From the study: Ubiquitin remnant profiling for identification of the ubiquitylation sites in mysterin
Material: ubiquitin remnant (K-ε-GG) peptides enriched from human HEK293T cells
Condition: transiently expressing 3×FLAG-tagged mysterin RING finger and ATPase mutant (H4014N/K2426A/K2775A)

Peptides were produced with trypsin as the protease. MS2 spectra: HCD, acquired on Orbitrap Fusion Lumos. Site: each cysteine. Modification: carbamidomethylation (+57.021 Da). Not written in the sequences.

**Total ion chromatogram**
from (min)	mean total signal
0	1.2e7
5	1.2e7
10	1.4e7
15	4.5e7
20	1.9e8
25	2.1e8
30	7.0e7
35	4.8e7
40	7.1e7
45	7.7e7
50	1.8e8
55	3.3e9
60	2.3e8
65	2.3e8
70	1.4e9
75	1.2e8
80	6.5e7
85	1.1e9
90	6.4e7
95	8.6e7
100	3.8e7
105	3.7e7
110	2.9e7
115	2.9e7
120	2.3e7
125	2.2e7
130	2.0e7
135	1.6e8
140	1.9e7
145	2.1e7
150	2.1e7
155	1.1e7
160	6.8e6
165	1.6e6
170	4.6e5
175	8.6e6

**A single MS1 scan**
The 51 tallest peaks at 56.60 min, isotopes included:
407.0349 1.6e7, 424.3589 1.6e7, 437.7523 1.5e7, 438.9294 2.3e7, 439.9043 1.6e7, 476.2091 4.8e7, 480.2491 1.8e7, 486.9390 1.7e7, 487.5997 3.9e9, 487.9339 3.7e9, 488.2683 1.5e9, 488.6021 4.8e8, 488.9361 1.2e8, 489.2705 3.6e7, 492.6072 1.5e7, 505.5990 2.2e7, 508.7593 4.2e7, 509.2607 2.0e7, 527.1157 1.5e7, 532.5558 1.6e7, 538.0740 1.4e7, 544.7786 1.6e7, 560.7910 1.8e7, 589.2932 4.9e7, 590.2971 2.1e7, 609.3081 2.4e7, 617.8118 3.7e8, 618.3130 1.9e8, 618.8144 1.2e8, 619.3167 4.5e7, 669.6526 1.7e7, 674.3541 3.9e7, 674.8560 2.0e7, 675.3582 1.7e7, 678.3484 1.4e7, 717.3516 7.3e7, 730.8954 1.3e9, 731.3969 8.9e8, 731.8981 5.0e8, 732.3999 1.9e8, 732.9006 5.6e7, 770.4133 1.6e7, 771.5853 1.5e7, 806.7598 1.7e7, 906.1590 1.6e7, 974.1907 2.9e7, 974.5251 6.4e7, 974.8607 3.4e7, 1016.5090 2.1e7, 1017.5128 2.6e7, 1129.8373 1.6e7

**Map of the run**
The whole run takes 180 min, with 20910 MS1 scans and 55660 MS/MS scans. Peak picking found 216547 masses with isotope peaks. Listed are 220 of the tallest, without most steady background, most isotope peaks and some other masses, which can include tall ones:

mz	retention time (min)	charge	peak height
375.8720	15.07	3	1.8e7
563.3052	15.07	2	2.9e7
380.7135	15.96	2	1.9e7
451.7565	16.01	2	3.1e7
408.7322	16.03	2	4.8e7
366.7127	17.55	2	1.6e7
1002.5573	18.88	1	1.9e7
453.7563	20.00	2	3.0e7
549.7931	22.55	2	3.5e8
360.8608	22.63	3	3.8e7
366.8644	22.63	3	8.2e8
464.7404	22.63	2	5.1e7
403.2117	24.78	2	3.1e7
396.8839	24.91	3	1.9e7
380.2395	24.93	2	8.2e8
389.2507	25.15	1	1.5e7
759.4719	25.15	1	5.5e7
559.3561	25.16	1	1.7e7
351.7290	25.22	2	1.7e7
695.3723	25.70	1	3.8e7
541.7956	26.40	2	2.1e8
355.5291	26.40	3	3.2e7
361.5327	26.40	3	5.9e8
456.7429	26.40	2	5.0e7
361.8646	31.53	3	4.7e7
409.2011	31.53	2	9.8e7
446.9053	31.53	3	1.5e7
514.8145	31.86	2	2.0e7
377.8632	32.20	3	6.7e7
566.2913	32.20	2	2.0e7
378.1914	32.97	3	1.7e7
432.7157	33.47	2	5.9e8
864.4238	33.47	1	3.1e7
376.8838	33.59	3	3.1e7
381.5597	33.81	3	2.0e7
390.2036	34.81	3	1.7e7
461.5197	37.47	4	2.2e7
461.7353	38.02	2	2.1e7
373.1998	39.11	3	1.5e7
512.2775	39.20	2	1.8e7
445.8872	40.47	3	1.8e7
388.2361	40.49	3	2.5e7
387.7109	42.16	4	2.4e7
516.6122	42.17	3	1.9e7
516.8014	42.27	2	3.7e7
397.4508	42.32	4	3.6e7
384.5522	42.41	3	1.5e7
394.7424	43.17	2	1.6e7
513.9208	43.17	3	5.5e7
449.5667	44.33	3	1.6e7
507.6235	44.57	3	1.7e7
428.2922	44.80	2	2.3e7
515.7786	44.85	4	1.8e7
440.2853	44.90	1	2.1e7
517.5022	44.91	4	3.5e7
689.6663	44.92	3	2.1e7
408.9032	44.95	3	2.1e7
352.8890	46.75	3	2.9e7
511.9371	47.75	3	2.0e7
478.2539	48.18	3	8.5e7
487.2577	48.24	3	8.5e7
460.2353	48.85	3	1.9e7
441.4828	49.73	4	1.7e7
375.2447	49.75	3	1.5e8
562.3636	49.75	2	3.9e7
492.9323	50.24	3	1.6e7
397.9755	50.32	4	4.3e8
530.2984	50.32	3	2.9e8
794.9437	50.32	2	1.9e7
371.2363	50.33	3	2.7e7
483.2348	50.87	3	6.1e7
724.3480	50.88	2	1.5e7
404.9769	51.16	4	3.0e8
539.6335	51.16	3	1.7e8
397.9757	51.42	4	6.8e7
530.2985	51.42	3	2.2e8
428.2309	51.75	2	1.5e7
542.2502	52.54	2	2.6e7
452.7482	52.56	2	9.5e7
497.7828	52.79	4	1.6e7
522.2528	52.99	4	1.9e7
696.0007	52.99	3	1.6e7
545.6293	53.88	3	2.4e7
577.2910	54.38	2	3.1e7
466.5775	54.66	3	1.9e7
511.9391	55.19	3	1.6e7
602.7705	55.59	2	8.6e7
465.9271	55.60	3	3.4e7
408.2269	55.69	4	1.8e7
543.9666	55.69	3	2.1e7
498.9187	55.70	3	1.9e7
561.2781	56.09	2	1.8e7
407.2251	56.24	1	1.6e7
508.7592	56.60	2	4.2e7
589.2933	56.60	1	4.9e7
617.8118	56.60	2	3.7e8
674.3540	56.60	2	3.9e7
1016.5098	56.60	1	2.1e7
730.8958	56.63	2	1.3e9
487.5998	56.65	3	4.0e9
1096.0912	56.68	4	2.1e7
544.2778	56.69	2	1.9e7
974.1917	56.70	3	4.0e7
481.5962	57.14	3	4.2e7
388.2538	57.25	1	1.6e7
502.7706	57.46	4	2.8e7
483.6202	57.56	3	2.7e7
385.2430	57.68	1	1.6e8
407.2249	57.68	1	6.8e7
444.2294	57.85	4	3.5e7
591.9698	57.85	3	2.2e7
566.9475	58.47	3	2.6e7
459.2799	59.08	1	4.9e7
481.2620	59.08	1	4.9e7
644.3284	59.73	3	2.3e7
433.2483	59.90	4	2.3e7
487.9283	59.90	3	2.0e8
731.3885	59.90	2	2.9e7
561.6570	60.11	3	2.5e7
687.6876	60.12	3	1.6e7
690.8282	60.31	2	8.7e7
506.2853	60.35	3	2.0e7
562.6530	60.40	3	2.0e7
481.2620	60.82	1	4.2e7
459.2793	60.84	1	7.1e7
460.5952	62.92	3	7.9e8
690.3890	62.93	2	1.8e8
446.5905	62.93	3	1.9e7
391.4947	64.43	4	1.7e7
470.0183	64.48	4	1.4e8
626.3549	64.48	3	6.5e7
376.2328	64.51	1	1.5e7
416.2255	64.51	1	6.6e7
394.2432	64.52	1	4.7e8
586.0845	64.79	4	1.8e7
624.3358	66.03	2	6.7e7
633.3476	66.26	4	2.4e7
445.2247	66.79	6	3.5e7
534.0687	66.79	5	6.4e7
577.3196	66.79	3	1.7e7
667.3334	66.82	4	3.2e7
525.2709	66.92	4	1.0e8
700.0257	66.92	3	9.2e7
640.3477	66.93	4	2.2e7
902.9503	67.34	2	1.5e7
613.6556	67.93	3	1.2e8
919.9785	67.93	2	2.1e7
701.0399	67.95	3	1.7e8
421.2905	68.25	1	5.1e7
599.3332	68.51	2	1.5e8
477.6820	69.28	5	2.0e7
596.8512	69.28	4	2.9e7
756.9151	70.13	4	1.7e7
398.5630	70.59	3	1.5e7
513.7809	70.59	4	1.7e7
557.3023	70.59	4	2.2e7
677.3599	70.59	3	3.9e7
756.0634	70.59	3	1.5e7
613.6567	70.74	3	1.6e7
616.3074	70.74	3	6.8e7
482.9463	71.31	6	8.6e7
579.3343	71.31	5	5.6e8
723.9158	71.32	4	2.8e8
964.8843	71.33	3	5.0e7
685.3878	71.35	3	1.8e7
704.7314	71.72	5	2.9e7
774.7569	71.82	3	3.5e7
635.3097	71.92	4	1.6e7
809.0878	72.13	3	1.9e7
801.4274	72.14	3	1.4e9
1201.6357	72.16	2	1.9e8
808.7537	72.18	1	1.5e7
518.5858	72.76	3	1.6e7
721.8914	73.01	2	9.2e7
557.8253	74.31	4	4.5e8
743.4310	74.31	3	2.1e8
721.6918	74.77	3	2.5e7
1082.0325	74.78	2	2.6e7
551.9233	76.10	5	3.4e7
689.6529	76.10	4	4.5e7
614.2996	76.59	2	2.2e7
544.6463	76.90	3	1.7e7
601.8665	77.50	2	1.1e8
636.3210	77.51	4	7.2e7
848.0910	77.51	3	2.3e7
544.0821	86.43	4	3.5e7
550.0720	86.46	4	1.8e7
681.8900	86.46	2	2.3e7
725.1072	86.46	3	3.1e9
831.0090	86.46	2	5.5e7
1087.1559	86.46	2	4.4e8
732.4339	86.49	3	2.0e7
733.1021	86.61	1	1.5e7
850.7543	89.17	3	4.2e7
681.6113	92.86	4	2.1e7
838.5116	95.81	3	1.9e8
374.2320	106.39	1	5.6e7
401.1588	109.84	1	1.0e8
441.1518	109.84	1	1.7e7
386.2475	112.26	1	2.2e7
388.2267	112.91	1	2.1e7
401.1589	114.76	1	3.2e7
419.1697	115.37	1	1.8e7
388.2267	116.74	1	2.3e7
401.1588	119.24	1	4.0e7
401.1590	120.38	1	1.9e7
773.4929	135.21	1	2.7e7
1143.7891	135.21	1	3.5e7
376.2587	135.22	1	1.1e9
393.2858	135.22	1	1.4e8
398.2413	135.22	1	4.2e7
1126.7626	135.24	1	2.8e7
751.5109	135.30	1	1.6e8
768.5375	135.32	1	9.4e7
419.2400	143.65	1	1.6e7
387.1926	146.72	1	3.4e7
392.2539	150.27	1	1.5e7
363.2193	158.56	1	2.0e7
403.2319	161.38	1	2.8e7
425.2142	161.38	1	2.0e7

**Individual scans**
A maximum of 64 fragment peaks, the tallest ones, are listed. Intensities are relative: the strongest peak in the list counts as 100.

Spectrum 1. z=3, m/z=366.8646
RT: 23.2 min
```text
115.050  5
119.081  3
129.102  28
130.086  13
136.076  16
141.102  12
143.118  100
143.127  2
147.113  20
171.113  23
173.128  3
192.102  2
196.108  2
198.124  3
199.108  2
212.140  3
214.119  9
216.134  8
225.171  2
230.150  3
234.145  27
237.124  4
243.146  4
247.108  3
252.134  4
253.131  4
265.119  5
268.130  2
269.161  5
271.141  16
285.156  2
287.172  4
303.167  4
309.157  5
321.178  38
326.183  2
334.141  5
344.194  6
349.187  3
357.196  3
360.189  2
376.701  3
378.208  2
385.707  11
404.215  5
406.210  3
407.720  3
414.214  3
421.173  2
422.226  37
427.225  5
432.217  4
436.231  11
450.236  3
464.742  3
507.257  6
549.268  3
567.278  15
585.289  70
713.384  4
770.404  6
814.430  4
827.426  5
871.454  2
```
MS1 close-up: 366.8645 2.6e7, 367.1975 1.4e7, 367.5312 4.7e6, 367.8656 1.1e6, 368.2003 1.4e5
Peak assignments: 143.118 (a2+); 585.289 (y5+); 321.178 (y3+); 422.226 (y4+); 129.102 (y1-H2O+); 234.145 (y2+); 171.113 (b2+); 147.113 (y1+); 136.076 (Y immonium); 567.278 (y5-H2O+); 130.086 (y1-NH3+); 216.134 (y2-H2O+); 344.194 (int. TK[GG]); 507.257 (int. TK[GG]Y); 265.119 (int. YT); 404.215 (y4-H2O+); 827.426 (y6+); 303.167 (y3-H2O+); 237.124 (int. YT-CO); 247.108 (int. YT-H2O); 406.210 (int. K[GG]Y); 414.214 (y6++); 464.742 (y7++); 326.183 (int. TK[GG]-H2O)
Candidates, best first:
- AVTK[GG]YTSSK, probability 0.99
From: Histone H2B type 1-D (H2BC5, P58876) (or a close relative)

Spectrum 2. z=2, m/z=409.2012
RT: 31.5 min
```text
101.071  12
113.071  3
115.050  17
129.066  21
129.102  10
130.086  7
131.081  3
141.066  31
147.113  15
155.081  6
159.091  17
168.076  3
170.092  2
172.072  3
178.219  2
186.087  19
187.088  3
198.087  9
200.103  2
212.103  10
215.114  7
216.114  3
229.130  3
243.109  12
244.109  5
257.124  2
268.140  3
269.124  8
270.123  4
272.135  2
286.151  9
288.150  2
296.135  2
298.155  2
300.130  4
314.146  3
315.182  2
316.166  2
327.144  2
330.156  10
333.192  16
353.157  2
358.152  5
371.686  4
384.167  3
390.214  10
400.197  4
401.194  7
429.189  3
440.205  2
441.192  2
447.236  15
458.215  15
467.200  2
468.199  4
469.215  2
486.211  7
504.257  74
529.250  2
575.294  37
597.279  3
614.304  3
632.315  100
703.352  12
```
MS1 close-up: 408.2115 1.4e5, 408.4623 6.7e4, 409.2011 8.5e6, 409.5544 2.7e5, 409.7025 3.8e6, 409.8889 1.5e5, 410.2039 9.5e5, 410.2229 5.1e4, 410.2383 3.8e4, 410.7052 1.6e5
Peak assignments: 632.315 (y7+); 504.257 (y5+); 575.294 (y6+); 129.066 (int. GA); 186.087 (b3+); 159.091 (W immonium); 115.050 (b2+); 333.192 (y2+); 447.236 (y4+); 147.113 (y1+); 243.109 (b4+); 101.071 (int. GA-CO); 703.352 (y8+); 390.214 (y3+); 129.102 (y1-H2O+); 286.151 (a5+); 215.114 (a4+); 130.086 (y1-NH3+); 358.152 (int. GGGW); 244.109 (int. GW); 400.197 (p-H2O++); 187.088 (b3+ isotope); 216.114 (int. GW-CO); 314.146 (b5+); 168.076 (b3-H2O+); 172.072 (int. GGG); 288.150 (y6++); 315.182 (y2-H2O+); 296.135 (b5-H2O+); 467.200 (b8-H2O+); 353.157 (b6-H2O+); 316.166 (y2-NH3+); 257.124 (int. GAGA); 200.103 (int. AGA)
Candidates, best first:
- GGAGAGGGWK, probability 0.99
From: Golgi apparatus protein 1 (GLG1, Q92896)

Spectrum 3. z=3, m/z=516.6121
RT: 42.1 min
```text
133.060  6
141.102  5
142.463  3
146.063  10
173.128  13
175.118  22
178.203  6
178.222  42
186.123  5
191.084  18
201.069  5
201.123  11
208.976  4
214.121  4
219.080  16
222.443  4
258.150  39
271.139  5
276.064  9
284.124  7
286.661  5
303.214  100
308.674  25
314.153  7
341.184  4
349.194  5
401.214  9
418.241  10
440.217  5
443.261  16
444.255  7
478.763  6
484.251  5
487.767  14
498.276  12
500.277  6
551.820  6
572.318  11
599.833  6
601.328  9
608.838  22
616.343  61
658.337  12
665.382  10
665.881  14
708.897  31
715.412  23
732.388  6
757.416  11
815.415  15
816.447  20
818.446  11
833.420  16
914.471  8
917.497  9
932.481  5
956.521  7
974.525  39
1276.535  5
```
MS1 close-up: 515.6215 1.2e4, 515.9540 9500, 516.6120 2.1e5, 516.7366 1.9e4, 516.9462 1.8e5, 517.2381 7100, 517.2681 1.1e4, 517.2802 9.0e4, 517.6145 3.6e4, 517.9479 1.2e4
Peak assignments: 303.214 (y2+); 616.343 (y5+); 974.525 (y9+); 258.150 (y4++); 708.897 (y12++); 308.674 (y5++); 715.412 (y6+); 608.838 (y10++); 175.118 (y1+); 816.447 (y7+); 191.084 (a2+); 833.420 (b7+); 219.080 (b2+); 443.261 (int. SLK[GG]); 815.415 (b7-H2O+); 487.767 (y9++); 665.881 (y11++ isotope); 173.128 (int. SL-CO); 201.123 (int. SL); 665.382 (y11++); 418.241 (y3+); 401.214 (y3-NH3+); 917.497 (y8+); 914.471 (b8-H2O+); 956.521 (y9-H2O+); 314.153 (b3-H2O+); 599.833 (y10-H2O++); 478.763 (y9-H2O++); 932.481 (b8+); 201.069 (b2-H2O+); 341.184 (int. PDK)
Candidates, best first:
- MSLK[GG]GTTVTPDKR, probability 0.99
From: Proteasomal ubiquitin receptor ADRM1 (ADRM1, Q16186)

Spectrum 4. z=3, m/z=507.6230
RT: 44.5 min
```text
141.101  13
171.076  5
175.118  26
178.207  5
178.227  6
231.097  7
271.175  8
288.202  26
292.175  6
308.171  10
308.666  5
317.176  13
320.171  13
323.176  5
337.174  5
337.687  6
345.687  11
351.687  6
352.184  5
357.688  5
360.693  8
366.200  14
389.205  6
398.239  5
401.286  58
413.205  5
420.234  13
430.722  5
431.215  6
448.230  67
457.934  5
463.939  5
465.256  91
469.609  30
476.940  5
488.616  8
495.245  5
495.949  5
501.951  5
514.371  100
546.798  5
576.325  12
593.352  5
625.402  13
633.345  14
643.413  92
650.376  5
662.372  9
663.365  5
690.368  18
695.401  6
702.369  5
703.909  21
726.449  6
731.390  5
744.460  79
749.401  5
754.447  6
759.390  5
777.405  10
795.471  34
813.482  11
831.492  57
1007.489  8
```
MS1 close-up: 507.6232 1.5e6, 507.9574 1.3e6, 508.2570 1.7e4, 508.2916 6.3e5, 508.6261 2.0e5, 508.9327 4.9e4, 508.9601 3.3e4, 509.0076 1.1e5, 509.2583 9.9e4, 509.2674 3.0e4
Peak assignments: 514.371 (y4+); 643.413 (y5+); 744.460 (y6+); 448.230 (b3+); 401.286 (y3+); 831.492 (y7+); 175.118 (y1+); 288.202 (y2+); 690.368 (b4+); 625.402 (y5-H2O+); 320.171 (b2+); 420.234 (a3+); 813.482 (y7-H2O+); 345.687 (b4++); 777.405 (b5+); 662.372 (a4+); 1007.489 (b7+); 271.175 (y2-NH3+); 231.097 (int. TE); 431.215 (b6-NH3++); 726.449 (y6-H2O+); 389.205 (b5++); 292.175 (a2+); 337.174 (b4-NH3++); 495.245 (b7-H2O++); 759.390 (b5-H2O+); 430.722 (b6-H2O++); 749.401 (a5+); 501.951 (p-NH3+++)
Candidates, best first:
- RYQK[GG]STELLIR, probability 0.99
From: Histone H3.3 (H3-3A, P84243) (or a close relative)

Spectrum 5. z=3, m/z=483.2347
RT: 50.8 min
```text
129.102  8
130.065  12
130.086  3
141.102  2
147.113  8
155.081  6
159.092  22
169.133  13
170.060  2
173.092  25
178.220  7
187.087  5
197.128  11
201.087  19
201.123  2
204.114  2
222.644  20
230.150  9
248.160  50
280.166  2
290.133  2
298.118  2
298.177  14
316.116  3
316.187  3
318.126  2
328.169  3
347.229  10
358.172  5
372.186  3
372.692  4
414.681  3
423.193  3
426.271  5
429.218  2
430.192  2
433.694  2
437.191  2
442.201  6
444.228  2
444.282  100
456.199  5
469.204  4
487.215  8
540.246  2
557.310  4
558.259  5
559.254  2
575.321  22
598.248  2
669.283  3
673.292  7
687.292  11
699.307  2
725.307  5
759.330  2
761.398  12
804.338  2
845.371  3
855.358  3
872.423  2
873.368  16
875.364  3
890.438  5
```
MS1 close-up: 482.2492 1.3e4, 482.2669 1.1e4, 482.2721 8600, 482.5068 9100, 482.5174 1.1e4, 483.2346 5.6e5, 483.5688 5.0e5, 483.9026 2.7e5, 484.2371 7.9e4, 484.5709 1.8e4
Peak assignments: 444.282 (y4+); 248.160 (y2+); 173.092 (a2+); 575.321 (y5+); 159.092 (W immonium); 222.644 (y4++); 201.087 (b2+); 873.368 (b6+); 298.177 (int. PVT); 169.133 (int. PV-CO); 761.398 (y6+); 197.128 (int. PV); 687.292 (b5+); 347.229 (y3+); 230.150 (y2-H2O+); 487.215 (int. EDK[GG]); 129.102 (y1-H2O+); 147.113 (y1+); 673.292 (int. DK[GG]EW); 558.259 (b4+); 358.172 (int. DK[GG]); 890.438 (y7+); 426.271 (y4-H2O+); 372.692 (y6-NH3++); 469.204 (int. EDK[GG]-H2O); 557.310 (y5-H2O+); 316.116 (b3+); 328.169 (int. MPV); 855.358 (b6-H2O+); 669.283 (b5-H2O+); 372.186 (int. K[GG]E); 130.086 (y1-NH3+); 290.133 (int. WM-CO); 280.166 (int. PVT-H2O); 429.218 (int. MPVT); 201.123 (int. VT); 540.246 (b4-H2O+); 318.126 (int. WM); 437.191 (b6++); 872.423 (y7-H2O+)
Candidates, best first:
- AEDK[GG]EWMPVTK, probability 0.99
From: Small ribosomal subunit protein uS5 (RPS2, P15880)

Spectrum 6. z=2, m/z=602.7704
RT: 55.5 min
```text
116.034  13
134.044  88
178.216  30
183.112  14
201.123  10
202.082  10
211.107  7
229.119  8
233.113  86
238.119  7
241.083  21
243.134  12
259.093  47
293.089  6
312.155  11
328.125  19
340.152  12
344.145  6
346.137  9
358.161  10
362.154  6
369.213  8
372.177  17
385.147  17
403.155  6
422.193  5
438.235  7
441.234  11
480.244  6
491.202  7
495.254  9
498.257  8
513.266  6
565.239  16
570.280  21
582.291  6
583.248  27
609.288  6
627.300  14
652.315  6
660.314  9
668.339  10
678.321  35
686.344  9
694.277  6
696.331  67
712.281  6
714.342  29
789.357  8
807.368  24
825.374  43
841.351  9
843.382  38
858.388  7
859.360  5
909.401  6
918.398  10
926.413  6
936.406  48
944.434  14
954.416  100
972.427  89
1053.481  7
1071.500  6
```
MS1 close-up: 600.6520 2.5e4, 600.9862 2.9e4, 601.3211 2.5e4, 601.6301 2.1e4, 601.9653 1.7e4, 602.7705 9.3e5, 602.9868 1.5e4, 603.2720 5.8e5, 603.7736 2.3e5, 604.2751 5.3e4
Peak assignments: 954.416 (b11-H2O+); 972.427 (b11+); 134.044 (y1+); 233.113 (y2+); 696.331 (b9-H2O+); 259.093 (int. EE); 825.374 (b10-H2O+); 843.382 (b10+); 714.342 (b9+); 583.248 (b8-H2O+); 570.280 (int. PTIEE); 241.083 (int. EE-H2O); 328.125 (b5-H2O+); 385.147 (b6-H2O+); 372.177 (int. IEE); 944.434 (a11+); 116.034 (y1-H2O+); 340.152 (int. EEV-H2O); 243.134 (int. IE); 441.234 (int. PTIE); 358.161 (int. EEV); 201.123 (int. EV-CO); 202.082 (b3+); 346.137 (b5+); 686.344 (a9+); 369.213 (int. GPTI); 229.119 (int. EV); 491.202 (y4+); 1053.481 (b12-H2O+); 211.107 (int. EV-H2O); 403.155 (b6+); 362.154 (y3+); 1071.500 (b12+); 344.145 (y3-H2O+)
Candidates, best first:
- GGSGSGPTIEEVD, probability 0.99
From: Heat shock 70 kDa protein 1A (HSPA1A, P0DMV8)

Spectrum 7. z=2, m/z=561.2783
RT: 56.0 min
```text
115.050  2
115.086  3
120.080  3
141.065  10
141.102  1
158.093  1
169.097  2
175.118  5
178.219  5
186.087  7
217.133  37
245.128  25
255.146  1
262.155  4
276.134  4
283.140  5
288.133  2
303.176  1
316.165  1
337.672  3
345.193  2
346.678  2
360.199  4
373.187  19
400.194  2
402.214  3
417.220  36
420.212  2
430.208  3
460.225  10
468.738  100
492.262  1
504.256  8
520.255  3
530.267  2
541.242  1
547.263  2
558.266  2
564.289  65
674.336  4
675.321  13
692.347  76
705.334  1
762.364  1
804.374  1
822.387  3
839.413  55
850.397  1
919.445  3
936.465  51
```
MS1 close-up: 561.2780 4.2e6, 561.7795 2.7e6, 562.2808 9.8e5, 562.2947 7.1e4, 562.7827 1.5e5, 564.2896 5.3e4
Peak assignments: 468.738 (y8++); 692.347 (y6+); 564.289 (y5+); 839.413 (y7+); 936.465 (y8+); 217.133 (int. PF-CO); 417.220 (y4+); 245.128 (int. PF); 373.187 (int. PFQ); 675.321 (y6-NH3+); 460.225 (y8-NH3++); 504.256 (y9++); 186.087 (b3+); 175.118 (y1+); 283.140 (b4+); 360.199 (y3+); 276.134 (int. FQ); 822.387 (y7-NH3+); 402.214 (a5+); 120.080 (F immonium); 520.255 (int. PFQF); 430.208 (b5+); 919.445 (y8-NH3+); 400.194 (y4-NH3+); 420.212 (y7++); 547.263 (y5-NH3+); 115.050 (b2+); 346.678 (y6++); 169.097 (int. AP); 558.266 (b6+); 141.102 (int. AP-CO); 255.146 (a4+); 303.176 (y2+); 541.242 (b6-NH3+); 705.334 (b7+); 158.093 (a3+); 316.165 (int. APF)
Candidates, best first:
- GGAPFQFGGQR, probability 0.99
From: Death-inducer obliterator 1 (DIDO1, Q9BTC0)

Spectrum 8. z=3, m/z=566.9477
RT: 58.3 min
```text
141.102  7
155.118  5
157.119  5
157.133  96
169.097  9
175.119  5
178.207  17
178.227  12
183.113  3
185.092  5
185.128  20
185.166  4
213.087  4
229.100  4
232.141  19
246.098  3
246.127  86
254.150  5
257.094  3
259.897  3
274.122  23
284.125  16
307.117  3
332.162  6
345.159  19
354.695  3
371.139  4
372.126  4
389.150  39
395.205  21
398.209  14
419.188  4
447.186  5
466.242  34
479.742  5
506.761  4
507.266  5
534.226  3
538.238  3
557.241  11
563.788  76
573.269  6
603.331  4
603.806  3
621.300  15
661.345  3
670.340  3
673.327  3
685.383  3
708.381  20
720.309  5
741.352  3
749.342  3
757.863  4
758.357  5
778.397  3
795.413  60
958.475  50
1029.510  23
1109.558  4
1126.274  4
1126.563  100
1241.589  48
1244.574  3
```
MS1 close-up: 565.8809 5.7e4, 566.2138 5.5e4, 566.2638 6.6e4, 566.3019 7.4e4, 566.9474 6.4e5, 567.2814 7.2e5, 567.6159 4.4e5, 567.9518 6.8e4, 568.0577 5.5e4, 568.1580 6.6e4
Peak assignments: 1126.563 (y9+); 157.133 (a2+); 246.127 (int. IC-CO); 563.788 (y9++); 795.413 (y6+); 958.475 (y7+); 1241.589 (y10+); 389.150 (int. CID); 466.242 (y4+); 1029.510 (y8+); 274.122 (int. IC); 395.205 (y3+); 185.128 (b2+); 708.381 (y5+); 345.159 (b3+); 232.141 (y2+); 284.125 (int. DPA); 621.300 (y10++); 398.209 (y6++); 169.097 (int. PA); 141.102 (int. PA-CO); 573.269 (b5+); 332.162 (int. PAY); 175.119 (y1+); 479.742 (y7++); 447.186 (int. DPAY); 185.092 (int. DP-CO); 757.863 (y12++); 213.087 (int. DP); 749.342 (y12-NH3++); 741.352 (b7+); 354.695 (y5++)
Candidates, best first:
- AICIDPAYSK[GG]AYGR, probability 0.99
From: Small glutamine-rich tetratricopeptide repeat-containing protein alpha (SGTA, O43765)

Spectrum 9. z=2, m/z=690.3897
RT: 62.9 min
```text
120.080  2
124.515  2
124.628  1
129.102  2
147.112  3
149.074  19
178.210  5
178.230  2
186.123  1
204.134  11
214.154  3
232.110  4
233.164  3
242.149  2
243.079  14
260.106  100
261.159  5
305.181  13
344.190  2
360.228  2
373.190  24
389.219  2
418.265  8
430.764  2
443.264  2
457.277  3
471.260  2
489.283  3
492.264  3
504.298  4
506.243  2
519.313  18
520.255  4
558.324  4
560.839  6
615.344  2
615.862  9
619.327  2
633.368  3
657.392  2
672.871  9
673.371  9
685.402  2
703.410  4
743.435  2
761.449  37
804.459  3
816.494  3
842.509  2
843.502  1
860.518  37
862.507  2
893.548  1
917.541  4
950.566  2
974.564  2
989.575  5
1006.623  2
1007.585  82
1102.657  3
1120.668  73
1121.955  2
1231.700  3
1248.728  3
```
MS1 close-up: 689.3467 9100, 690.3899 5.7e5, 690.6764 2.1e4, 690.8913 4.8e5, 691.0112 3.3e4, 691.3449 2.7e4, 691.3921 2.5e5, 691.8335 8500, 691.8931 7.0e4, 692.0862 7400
Peak assignments: 260.106 (b2+); 1007.585 (y8+); 1120.668 (y9+); 860.518 (y7+); 761.449 (y6+); 373.190 (b3+); 519.313 (y5+); 243.079 (b2-NH3+); 305.181 (y3+); 204.134 (y2+); 615.862 (y10-H2O++); 418.265 (y4+); 560.839 (y9++); 261.159 (int. IF); 989.575 (y8-H2O+); 504.298 (y8++); 232.110 (a2+); 558.324 (int. K[GG]TLT); 520.255 (b4+); 1248.728 (y10+); 457.277 (int. K[GG]TL); 233.164 (int. IF-CO); 1102.657 (y9-H2O+); 1231.700 (y10-NH3+); 492.264 (a4+); 489.283 (int. FVK[GG]); 147.112 (y1+); 214.154 (int. QI-CO); 619.327 (b5+); 129.102 (y1-H2O+); 242.149 (int. QI); 430.764 (y7++); 120.080 (F immonium); 743.435 (y6-H2O+); 360.228 (int. IFV); 389.219 (int. QIF); 443.264 (int. VK[GG]T); 344.190 (int. K[GG]T); 842.509 (y7-H2O+); 186.123 (y2-H2O+)
Candidates, best first:
- MQIFVK[GG]TLTGK, probability 0.99
From: Ubiquitin-ribosomal protein eS31 fusion protein (RPS27A, P62979) (or a close relative)

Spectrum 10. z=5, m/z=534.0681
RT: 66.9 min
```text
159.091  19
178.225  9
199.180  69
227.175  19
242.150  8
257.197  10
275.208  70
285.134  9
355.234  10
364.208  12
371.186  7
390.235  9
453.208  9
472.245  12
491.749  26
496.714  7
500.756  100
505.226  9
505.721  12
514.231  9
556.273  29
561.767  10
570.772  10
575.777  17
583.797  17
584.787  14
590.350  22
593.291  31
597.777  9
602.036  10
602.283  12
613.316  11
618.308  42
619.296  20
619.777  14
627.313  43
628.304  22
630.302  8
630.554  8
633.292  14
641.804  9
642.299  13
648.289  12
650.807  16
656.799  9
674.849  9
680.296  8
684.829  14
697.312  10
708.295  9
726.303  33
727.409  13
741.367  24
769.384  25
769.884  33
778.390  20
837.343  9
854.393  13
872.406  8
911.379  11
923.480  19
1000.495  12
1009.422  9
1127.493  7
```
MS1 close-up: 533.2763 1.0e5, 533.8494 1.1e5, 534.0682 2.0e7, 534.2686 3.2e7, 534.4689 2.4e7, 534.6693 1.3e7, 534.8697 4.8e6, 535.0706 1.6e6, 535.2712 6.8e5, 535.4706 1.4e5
Peak assignments: 500.756 (y9++); 275.208 (y2+); 199.180 (a2+); 627.313 (b10++); 618.308 (b10-H2O++); 769.884 (b13++); 593.291 (y11++); 556.273 (b14+++); 491.749 (y9-H2O++); 741.367 (b12++); 590.350 (y5+); 227.175 (b2+); 159.091 (W immonium); 923.480 (b7+); 583.797 (b9++); 650.807 (y12++); 584.787 (y11-NH3++); 727.409 (y6+); 642.299 (y12-NH3++); 472.245 (y8++); 1000.495 (y9+); 364.208 (y6++); 355.234 (b3+); 257.197 (y2-H2O+); 641.804 (y12-H2O++); 674.849 (b11-H2O++); 453.208 (int. HTVD); 390.235 (y3+); 285.134 (int. FH); 242.150 (int. IQ)
Candidates, best first:
- LIQFHFHWGSLDGQGSEHTVDKK, probability 0.99
From: Carbonic anhydrase 2 (CA2, P00918)

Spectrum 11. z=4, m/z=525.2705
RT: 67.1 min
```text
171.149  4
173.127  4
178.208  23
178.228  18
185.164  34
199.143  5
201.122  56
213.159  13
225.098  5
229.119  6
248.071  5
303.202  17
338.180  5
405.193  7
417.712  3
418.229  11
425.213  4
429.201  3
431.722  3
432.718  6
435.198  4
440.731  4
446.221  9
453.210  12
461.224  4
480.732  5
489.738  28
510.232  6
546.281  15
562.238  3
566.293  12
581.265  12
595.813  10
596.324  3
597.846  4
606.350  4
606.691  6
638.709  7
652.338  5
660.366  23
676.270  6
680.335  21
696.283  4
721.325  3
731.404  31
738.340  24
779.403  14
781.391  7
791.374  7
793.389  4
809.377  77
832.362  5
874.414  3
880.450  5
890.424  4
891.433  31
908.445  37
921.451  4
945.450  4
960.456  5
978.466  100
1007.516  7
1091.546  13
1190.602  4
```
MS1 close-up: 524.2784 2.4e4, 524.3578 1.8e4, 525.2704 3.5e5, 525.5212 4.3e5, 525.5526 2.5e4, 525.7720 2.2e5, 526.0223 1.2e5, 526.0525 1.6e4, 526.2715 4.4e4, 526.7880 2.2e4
Peak assignments: 978.466 (y8+); 809.377 (b8+); 201.122 (a2+); 908.445 (b9+); 185.164 (int. VI-CO); 731.404 (y6+); 891.433 (y7+); 489.738 (y8++); 738.340 (b7+); 660.366 (y5+); 303.202 (y3+); 546.281 (y9++); 213.159 (int. VI); 1091.546 (y9+); 453.210 (b4+); 566.293 (b5+); 418.229 (y4+); 595.813 (y10++); 446.221 (y7++); 1007.516 (b10+); 791.374 (b8-H2O+); 405.193 (b8++); 229.119 (b2+); 225.098 (int. SH); 880.450 (a9+); 338.180 (int. LSH); 960.456 (y8-H2O+); 480.732 (y8-H2O++); 248.071 (int. SC); 199.143 (int. VV); 435.198 (b4-H2O+); 171.149 (int. VV-CO); 425.213 (a4+); 874.414 (y7-NH3+)
Candidates, best first:
- DLSHIGDAVVISCAK[GG]DGVK, probability 0.99
From: Proliferating cell nuclear antigen (PCNA, P12004)

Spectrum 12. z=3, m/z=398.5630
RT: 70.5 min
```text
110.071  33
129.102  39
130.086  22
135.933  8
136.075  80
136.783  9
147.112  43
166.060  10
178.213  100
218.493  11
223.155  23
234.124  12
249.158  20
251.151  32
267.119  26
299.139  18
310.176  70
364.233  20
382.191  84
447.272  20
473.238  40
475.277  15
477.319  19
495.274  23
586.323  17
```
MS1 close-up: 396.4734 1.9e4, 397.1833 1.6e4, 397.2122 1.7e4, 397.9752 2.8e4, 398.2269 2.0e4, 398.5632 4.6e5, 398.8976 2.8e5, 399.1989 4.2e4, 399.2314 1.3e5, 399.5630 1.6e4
Peak assignments: 382.191 (b3+); 136.075 (Y immonium); 310.176 (y2+); 147.112 (y1+); 473.238 (y3+); 129.102 (y1-H2O+); 110.071 (H immonium); 251.151 (int. IH); 223.155 (int. IH-CO); 495.274 (b4+); 130.086 (y1-NH3+); 364.233 (int. IHI); 477.319 (int. IHIL); 586.323 (y4+); 475.277 (y7++)
Candidates, best first:
- MIHILLYYK, probability 0.99
From: 26S proteasome non-ATPase regulatory subunit 10 (PSMD10, O75832)

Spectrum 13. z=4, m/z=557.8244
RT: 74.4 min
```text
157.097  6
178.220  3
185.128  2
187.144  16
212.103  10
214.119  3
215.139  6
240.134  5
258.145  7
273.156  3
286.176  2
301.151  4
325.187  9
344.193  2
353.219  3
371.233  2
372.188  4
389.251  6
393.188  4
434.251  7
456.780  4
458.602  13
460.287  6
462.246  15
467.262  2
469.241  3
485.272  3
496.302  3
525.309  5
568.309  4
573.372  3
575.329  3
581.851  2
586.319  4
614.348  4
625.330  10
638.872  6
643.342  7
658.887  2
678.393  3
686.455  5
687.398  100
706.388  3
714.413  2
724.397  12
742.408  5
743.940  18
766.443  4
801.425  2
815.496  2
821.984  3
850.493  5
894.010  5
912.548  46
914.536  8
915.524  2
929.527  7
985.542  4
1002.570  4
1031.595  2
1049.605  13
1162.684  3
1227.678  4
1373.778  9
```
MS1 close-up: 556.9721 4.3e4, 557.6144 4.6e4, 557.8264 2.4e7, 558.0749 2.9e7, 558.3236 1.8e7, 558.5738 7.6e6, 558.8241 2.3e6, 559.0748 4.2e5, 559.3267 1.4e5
Peak assignments: 687.398 (y11++); 912.548 (y7+); 743.940 (y12++); 187.144 (int. TI-CO); 462.246 (int. PNIH); 1049.605 (y8+); 458.602 (y11+++); 724.397 (b9-H2O+); 625.330 (b8-H2O+); 212.103 (int. PN); 1373.778 (y11+); 325.187 (int. LPN); 643.342 (b8+); 929.527 (y17++); 258.145 (b3+); 638.872 (y10++); 389.251 (y2+); 215.139 (int. TI); 460.287 (y3+); 157.097 (b2+); 742.408 (b9+); 240.134 (b3-H2O+); 525.309 (y8++); 850.493 (y15++); 894.010 (y16++); 686.455 (y5+); 568.309 (b7-H2O+); 456.780 (y7++); 766.443 (int. PELLAK[GG]); 301.151 (int. SGGV); 586.319 (b7+); 353.219 (b4-H2O+); 573.372 (y4+); 496.302 (y12+++); 678.393 (y11-H2O++); 214.119 (int. GGV); 1162.684 (y9+); 821.984 (y14++); 815.496 (y6+); 714.413 (a9+); 1031.595 (y8-H2O+); 371.233 (b4+); 581.851 (y9++); 185.128 (int. IA); 286.176 (int. TIA)
Candidates, best first:
- GVTIASGGVLPNIHPELLAK[GG]K, probability 0.99
From: Core histone macro-H2A.1 (MACROH2A1, O75367)

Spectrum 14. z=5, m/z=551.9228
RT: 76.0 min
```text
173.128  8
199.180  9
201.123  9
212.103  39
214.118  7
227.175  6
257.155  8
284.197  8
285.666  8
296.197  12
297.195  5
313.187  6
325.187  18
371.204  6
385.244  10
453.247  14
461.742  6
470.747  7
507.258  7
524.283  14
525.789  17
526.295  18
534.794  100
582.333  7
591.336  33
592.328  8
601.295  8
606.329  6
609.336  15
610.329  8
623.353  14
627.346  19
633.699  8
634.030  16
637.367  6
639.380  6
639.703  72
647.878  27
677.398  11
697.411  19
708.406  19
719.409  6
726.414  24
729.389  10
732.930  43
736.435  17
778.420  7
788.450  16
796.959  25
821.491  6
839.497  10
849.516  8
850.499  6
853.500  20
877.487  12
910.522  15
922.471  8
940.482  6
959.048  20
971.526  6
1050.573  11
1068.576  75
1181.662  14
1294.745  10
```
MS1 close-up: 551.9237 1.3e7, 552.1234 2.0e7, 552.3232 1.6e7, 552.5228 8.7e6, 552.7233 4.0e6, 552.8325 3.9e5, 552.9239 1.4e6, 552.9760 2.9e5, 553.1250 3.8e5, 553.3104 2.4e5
Peak assignments: 534.794 (y8++); 1068.576 (y8+); 639.703 (y16+++); 732.930 (y12++); 212.103 (int. PN); 591.336 (y9++); 647.878 (y10++); 796.959 (y13++); 726.414 (b8+); 853.500 (y14++); 959.048 (y16++); 697.411 (y11++); 627.346 (b7+); 708.406 (b8-H2O+); 526.295 (y8-H2O++ isotope); 325.187 (int. LPN); 525.789 (y8-H2O++); 788.450 (y13-NH3++); 609.336 (b7-H2O+); 910.522 (y15++); 1181.662 (y9+); 524.283 (int. PNIQA); 623.353 (int. PNIQAV); 453.247 (int. PNIQ); 296.197 (b3-H2O+); 677.398 (y17+++); 1294.745 (y10+); 839.497 (b9+); 385.244 (b4+); 729.389 (y6+); 199.180 (int. LL-CO); 201.123 (b2+); 601.295 (y5+); 284.197 (int. AVL); 173.128 (a2+); 582.333 (y9-H2O++); 214.118 (int. GGV); 371.204 (y3+); 313.187 (int. IAQ); 821.491 (b9-H2O+); 227.175 (int. LL); 971.526 (y7+)
Candidates, best first:
- VTIAQGGVLPNIQAVLLPK[GG]KTESHK, probability 0.95
From: Histone H2A type 2-B (H2AC21, Q8IUE6) (or a close relative)

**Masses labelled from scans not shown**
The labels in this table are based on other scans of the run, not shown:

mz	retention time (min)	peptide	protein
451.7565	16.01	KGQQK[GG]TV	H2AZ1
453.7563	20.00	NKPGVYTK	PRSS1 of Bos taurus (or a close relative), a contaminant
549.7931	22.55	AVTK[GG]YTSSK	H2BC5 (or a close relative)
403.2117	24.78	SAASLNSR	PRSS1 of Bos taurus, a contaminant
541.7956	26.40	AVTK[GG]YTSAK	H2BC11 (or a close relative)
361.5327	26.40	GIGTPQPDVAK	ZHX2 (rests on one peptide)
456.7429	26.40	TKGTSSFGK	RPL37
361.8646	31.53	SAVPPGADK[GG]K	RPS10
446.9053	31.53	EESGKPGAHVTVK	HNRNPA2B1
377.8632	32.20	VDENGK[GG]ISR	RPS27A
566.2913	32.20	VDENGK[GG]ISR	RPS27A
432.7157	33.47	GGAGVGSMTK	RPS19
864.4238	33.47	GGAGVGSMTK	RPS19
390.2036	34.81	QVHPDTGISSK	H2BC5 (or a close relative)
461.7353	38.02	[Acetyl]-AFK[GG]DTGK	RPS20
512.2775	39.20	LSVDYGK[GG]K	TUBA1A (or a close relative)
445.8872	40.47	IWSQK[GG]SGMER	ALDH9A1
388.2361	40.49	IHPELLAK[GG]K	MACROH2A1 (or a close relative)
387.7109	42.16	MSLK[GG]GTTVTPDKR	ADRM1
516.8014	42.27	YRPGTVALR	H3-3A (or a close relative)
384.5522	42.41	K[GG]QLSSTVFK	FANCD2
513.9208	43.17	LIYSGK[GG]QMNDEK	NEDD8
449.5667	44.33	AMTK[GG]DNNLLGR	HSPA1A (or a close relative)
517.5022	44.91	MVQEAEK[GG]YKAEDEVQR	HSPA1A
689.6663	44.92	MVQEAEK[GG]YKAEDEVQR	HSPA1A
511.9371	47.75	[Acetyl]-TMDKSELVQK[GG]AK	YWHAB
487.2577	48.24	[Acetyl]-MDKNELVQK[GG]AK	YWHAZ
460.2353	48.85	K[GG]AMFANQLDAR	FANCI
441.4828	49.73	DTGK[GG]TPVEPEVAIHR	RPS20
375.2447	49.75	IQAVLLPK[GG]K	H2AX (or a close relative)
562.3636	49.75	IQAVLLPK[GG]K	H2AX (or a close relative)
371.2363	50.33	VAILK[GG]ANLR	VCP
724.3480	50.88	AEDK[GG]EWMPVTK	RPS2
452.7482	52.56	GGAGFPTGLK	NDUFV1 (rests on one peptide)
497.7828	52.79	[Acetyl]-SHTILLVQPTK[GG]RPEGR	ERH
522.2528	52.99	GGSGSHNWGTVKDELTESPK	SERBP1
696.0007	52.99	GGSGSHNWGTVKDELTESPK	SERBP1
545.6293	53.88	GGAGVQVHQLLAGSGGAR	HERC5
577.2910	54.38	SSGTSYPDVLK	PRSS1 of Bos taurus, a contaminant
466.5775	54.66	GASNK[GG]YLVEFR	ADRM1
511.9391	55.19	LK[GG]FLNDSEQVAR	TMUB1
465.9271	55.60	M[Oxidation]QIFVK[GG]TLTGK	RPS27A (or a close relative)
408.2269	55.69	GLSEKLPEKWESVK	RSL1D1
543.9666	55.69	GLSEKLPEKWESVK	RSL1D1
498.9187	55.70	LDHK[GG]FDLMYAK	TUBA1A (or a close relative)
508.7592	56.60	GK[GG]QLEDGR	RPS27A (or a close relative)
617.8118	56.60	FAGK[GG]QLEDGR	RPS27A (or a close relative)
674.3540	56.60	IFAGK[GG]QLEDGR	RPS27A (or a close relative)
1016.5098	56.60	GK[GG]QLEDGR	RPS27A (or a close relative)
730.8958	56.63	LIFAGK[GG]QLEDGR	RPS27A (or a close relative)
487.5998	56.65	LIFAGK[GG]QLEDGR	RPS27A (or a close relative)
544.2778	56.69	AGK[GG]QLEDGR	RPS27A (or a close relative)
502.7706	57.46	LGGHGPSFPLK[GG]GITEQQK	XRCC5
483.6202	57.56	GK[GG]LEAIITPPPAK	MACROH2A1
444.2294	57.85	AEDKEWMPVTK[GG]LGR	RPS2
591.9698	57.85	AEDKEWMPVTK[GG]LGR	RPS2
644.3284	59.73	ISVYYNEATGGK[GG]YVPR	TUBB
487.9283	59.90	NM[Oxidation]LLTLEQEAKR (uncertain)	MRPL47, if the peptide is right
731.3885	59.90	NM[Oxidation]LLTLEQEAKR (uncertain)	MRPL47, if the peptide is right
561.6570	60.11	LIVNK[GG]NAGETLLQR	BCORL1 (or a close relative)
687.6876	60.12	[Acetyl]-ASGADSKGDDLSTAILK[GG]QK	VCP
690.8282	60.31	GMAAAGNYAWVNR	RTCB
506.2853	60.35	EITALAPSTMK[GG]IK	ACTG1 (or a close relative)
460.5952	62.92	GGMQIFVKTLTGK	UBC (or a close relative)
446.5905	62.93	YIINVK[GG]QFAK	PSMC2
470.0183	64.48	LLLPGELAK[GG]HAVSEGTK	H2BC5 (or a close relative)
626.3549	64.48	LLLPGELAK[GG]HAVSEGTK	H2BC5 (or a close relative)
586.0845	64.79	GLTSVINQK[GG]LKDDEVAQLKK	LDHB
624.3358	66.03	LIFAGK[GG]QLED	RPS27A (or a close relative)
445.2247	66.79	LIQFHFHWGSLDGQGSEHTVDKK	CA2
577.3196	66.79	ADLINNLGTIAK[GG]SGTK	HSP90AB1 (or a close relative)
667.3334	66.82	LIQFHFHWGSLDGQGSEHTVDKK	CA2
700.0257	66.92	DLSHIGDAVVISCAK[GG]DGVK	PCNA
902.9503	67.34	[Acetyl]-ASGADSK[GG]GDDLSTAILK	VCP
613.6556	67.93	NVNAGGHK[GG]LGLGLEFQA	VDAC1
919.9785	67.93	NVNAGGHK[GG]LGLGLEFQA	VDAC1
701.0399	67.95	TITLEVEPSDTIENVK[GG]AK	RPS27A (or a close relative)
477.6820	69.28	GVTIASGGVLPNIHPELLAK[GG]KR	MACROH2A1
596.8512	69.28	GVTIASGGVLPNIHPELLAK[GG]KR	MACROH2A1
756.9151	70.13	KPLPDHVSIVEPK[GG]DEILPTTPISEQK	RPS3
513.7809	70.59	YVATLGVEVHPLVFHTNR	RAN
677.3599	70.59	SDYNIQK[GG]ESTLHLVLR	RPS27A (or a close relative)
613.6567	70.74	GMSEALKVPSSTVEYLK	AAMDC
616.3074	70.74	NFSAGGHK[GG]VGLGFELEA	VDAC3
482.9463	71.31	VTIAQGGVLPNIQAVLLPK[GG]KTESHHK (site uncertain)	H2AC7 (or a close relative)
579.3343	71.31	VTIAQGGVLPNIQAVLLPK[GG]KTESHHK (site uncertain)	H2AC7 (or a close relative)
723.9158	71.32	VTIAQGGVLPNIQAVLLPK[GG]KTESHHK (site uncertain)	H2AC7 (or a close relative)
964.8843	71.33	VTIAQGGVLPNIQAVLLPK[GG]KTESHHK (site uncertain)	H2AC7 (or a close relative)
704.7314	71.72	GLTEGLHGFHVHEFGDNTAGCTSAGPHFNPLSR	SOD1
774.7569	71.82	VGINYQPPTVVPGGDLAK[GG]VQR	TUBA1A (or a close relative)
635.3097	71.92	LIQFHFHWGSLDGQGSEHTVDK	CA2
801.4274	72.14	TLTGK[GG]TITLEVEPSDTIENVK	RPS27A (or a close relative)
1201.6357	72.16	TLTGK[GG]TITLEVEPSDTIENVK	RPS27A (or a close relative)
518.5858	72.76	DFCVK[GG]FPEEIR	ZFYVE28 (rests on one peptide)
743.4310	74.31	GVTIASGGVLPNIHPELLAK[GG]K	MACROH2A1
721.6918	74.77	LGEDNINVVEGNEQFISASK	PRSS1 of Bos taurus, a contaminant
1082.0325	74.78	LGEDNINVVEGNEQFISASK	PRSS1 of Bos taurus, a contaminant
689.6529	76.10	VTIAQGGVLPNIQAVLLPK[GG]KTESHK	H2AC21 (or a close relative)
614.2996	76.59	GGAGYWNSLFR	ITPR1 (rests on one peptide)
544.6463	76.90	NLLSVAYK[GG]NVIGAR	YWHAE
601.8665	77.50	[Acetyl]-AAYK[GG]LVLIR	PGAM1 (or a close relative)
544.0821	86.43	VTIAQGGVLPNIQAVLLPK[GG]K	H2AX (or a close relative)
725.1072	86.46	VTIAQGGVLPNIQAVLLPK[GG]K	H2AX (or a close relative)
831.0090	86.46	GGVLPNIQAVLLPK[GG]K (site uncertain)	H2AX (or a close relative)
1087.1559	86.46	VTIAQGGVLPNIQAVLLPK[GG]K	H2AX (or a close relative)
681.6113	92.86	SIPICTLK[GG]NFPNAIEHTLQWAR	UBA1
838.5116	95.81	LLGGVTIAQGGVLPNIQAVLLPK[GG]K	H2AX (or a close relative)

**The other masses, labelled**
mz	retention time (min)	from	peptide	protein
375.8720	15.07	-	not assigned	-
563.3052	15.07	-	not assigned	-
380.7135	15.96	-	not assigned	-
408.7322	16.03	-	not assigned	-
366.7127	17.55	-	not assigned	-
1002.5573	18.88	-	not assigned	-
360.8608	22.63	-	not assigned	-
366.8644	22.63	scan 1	AVTK[GG]YTSSK	H2BC5 (or a close relative)
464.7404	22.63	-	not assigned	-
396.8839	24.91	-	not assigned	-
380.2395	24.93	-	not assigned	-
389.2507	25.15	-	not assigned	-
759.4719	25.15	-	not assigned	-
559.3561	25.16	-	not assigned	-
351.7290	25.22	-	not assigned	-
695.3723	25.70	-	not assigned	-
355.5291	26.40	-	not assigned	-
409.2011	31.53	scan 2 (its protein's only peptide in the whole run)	GGAGAGGGWK	GLG1 (rests on one peptide)
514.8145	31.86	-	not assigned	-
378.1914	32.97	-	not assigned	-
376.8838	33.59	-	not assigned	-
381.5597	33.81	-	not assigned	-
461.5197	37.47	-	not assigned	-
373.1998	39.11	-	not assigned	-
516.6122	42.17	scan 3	MSLK[GG]GTTVTPDKR	ADRM1
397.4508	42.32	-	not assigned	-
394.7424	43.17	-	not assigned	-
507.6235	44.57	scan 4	RYQK[GG]STELLIR	H3-3A (or a close relative)
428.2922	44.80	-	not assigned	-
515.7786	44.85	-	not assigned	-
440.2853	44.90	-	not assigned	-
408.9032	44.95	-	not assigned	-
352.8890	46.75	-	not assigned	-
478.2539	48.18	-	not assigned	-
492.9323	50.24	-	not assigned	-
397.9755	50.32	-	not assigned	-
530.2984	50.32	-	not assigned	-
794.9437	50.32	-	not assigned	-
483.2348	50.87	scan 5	AEDK[GG]EWMPVTK	RPS2
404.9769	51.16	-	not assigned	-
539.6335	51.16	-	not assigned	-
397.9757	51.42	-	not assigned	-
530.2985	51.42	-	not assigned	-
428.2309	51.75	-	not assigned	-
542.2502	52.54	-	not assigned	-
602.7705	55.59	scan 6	GGSGSGPTIEEVD	HSPA1A
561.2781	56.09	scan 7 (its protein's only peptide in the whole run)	GGAPFQFGGQR	DIDO1 (rests on one peptide)
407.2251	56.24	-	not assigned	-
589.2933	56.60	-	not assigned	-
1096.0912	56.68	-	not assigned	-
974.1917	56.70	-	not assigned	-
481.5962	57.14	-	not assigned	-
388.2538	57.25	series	likely a PEG-type polymer or detergent, one of a series 44.026 Da apart in neutral mass	-
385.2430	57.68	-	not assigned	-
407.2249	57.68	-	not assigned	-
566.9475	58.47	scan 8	AICIDPAYSK[GG]AYGR	SGTA
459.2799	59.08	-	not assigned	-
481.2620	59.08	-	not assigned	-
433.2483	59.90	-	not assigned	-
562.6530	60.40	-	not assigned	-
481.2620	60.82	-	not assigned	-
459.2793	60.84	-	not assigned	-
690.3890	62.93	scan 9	MQIFVK[GG]TLTGK	RPS27A (or a close relative)
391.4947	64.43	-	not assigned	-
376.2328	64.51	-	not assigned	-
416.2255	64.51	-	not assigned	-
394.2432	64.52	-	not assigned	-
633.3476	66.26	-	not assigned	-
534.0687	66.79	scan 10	LIQFHFHWGSLDGQGSEHTVDKK	CA2
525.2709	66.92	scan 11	DLSHIGDAVVISCAK[GG]DGVK	PCNA
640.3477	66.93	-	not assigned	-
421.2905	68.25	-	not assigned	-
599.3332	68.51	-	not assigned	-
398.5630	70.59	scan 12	MIHILLYYK	PSMD10
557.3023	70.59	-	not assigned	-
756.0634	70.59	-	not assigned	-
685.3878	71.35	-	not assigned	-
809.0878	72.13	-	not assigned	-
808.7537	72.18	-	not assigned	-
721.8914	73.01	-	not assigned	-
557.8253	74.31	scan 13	GVTIASGGVLPNIHPELLAK[GG]K	MACROH2A1
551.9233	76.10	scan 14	VTIAQGGVLPNIQAVLLPK[GG]KTESHK	H2AC21 (or a close relative)
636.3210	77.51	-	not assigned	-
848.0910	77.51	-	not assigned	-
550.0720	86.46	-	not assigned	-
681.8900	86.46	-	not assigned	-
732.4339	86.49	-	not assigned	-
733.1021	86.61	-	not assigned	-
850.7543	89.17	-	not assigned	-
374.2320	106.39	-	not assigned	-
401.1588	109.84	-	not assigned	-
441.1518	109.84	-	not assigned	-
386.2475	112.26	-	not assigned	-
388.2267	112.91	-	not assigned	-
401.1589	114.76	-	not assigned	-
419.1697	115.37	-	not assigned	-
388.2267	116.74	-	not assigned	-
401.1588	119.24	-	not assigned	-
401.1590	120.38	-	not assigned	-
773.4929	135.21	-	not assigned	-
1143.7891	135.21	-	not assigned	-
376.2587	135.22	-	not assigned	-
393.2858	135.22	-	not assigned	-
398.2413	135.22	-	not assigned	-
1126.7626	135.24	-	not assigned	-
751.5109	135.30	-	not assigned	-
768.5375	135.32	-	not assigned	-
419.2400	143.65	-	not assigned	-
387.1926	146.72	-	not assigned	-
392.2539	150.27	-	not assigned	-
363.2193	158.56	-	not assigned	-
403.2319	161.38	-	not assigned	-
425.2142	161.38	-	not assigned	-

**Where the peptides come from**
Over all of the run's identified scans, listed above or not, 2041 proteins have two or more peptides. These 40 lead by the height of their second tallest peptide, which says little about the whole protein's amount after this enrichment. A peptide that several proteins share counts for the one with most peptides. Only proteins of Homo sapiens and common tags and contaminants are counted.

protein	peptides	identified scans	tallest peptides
Ubiquitin-ribosomal protein eS31 fusion protein (RPS27A, P62979)	44	496	4.0e9 1.5e9 1.4e9
Histone H2AX (H2AX, P16104)	31	151	3.1e9 1.9e8 1.2e8
Histone H2B type 1-D (H2BC5, P58876)	26	98	8.2e8 1.4e8 4.4e7
Heat shock 70 kDa protein 1A (HSPA1A, P0DMV8)	49	124	8.6e7 3.5e7 1.6e7
Small ribosomal subunit protein uS5 (RPS2, P15880)	19	42	6.1e7 3.5e7 7.4e6
Serine protease 1 (PRSS1, P00760, Bos taurus), a common contaminant	13	40	6.0e7 3.1e7 3.1e7
Core histone macro-H2A.1 (MACROH2A1, O75367)	23	80	4.5e8 2.9e7 2.7e7
Tubulin alpha-1A chain (TUBA1A, Q71U36) (or a close relative)	42	156	3.5e7 2.7e7 2.0e7
Actin, cytoplasmic 2 (ACTG1, P63261)	39	125	2.6e7 2.0e7 8.5e6
Proteasomal ubiquitin receptor ADRM1 (ADRM1, Q16186)	9	21	2.4e7 1.9e7 3.4e6
Histone H3.3 (H3-3A, P84243)	15	27	3.7e7 1.7e7 1.4e7
Small ribosomal subunit protein uS10 (RPS20, P60866)	7	15	2.1e7 1.7e7 9.6e6
Transitional endoplasmic reticulum ATPase (VCP, P55072)	47	92	2.7e7 1.6e7 1.5e7
Carbonic anhydrase 2 (CA2, P00918)	13	72	6.4e7 1.6e7 1.2e6
14-3-3 protein zeta/delta (YWHAZ, P63104)	22	45	8.5e7 1.4e7 8.1e6
SERPINE1 mRNA-binding protein 1 (SERBP1, Q8NC51)	16	30	1.9e7 1.4e7 4.9e5
Heat shock cognate 71 kDa protein (HSPA8, P11142)	50	104	6.2e7 1.3e7 6.8e6
Ubiquitin-like protein NEDD8 (NEDD8, Q15843)	11	40	5.5e7 1.3e7 4.4e6
Histone H1.2 (H1-2, P16403)	27	60	4.7e7 1.2e7 1.1e7
Elongation factor 1-alpha 1 (EEF1A1, P68104) (or a close relative)	44	183	1.3e7 1.1e7 9.0e6
Histone H4 (H4C1, P62805)	15	48	6.6e7 1.0e7 9.8e6
L-lactate dehydrogenase B chain (LDHB, P07195)	21	34	1.8e7 1.0e7 5.2e6
14-3-3 protein epsilon (YWHAE, P62258)	29	52	1.7e7 9.9e6 2.6e6
Heterogeneous nuclear ribonucleoproteins A2/B1 (HNRNPA2B1, P22626)	20	44	1.5e7 9.1e6 2.6e6
Ubiquitin-like modifier-activating enzyme 1 (UBA1, P22314)	41	121	2.1e7 9.0e6 4.7e6
E3 ubiquitin-protein ligase ARIH1 (ARIH1, Q9Y4X5)	8	25	1.1e7 8.6e6 5.9e5
Proliferating cell nuclear antigen (PCNA, P12004)	14	43	1.0e8 8.3e6 4.0e6
Proteasome subunit alpha type-6 (PSMA6, P60900)	8	13	8.4e6 8.0e6 5.5e5
E3 ubiquitin-protein ligase RNF213 (RNF213, Q63HN8)	189	367	7.9e6 7.7e6 7.4e6
Tubulin beta chain (TUBB, P07437)	39	126	2.3e7 7.7e6 7.5e6
Heat shock protein HSP 90-beta (HSP90AB1, P08238)	70	133	1.7e7 6.9e6 3.1e6
Isoform 3 of Nucleoside diphosphate kinase B (NME2, P22392-2) (or a close relative)	18	40	2.9e7 6.7e6 3.7e6
Histone H2A.Z (H2AZ1, P0C0S5)	7	12	3.1e7 6.7e6 1.7e6
Eukaryotic initiation factor 4A-I (EIF4A1, P60842)	31	79	8.3e6 6.6e6 6.1e6
Heterogeneous nuclear ribonucleoprotein U (HNRNPU, Q00839)	47	91	1.1e7 6.3e6 5.9e6
Heterogeneous nuclear ribonucleoproteins C1/C2 (HNRNPC, P07910)	24	40	6.2e6 6.1e6 3.0e6
Protein DDI1 homolog 2 (DDI2, Q5TDH0)	12	33	5.9e6 5.8e6 1.3e6
14-3-3 protein beta/alpha (YWHAB, P31946)	11	22	2.0e7 5.5e6 4.7e6
Glyceraldehyde-3-phosphate dehydrogenase (GAPDH, P04406)	26	61	5.7e6 5.4e6 4.6e6
Proteasome subunit alpha type-2 (PSMA2, P25787)	7	20	6.4e6 5.4e6 2.9e6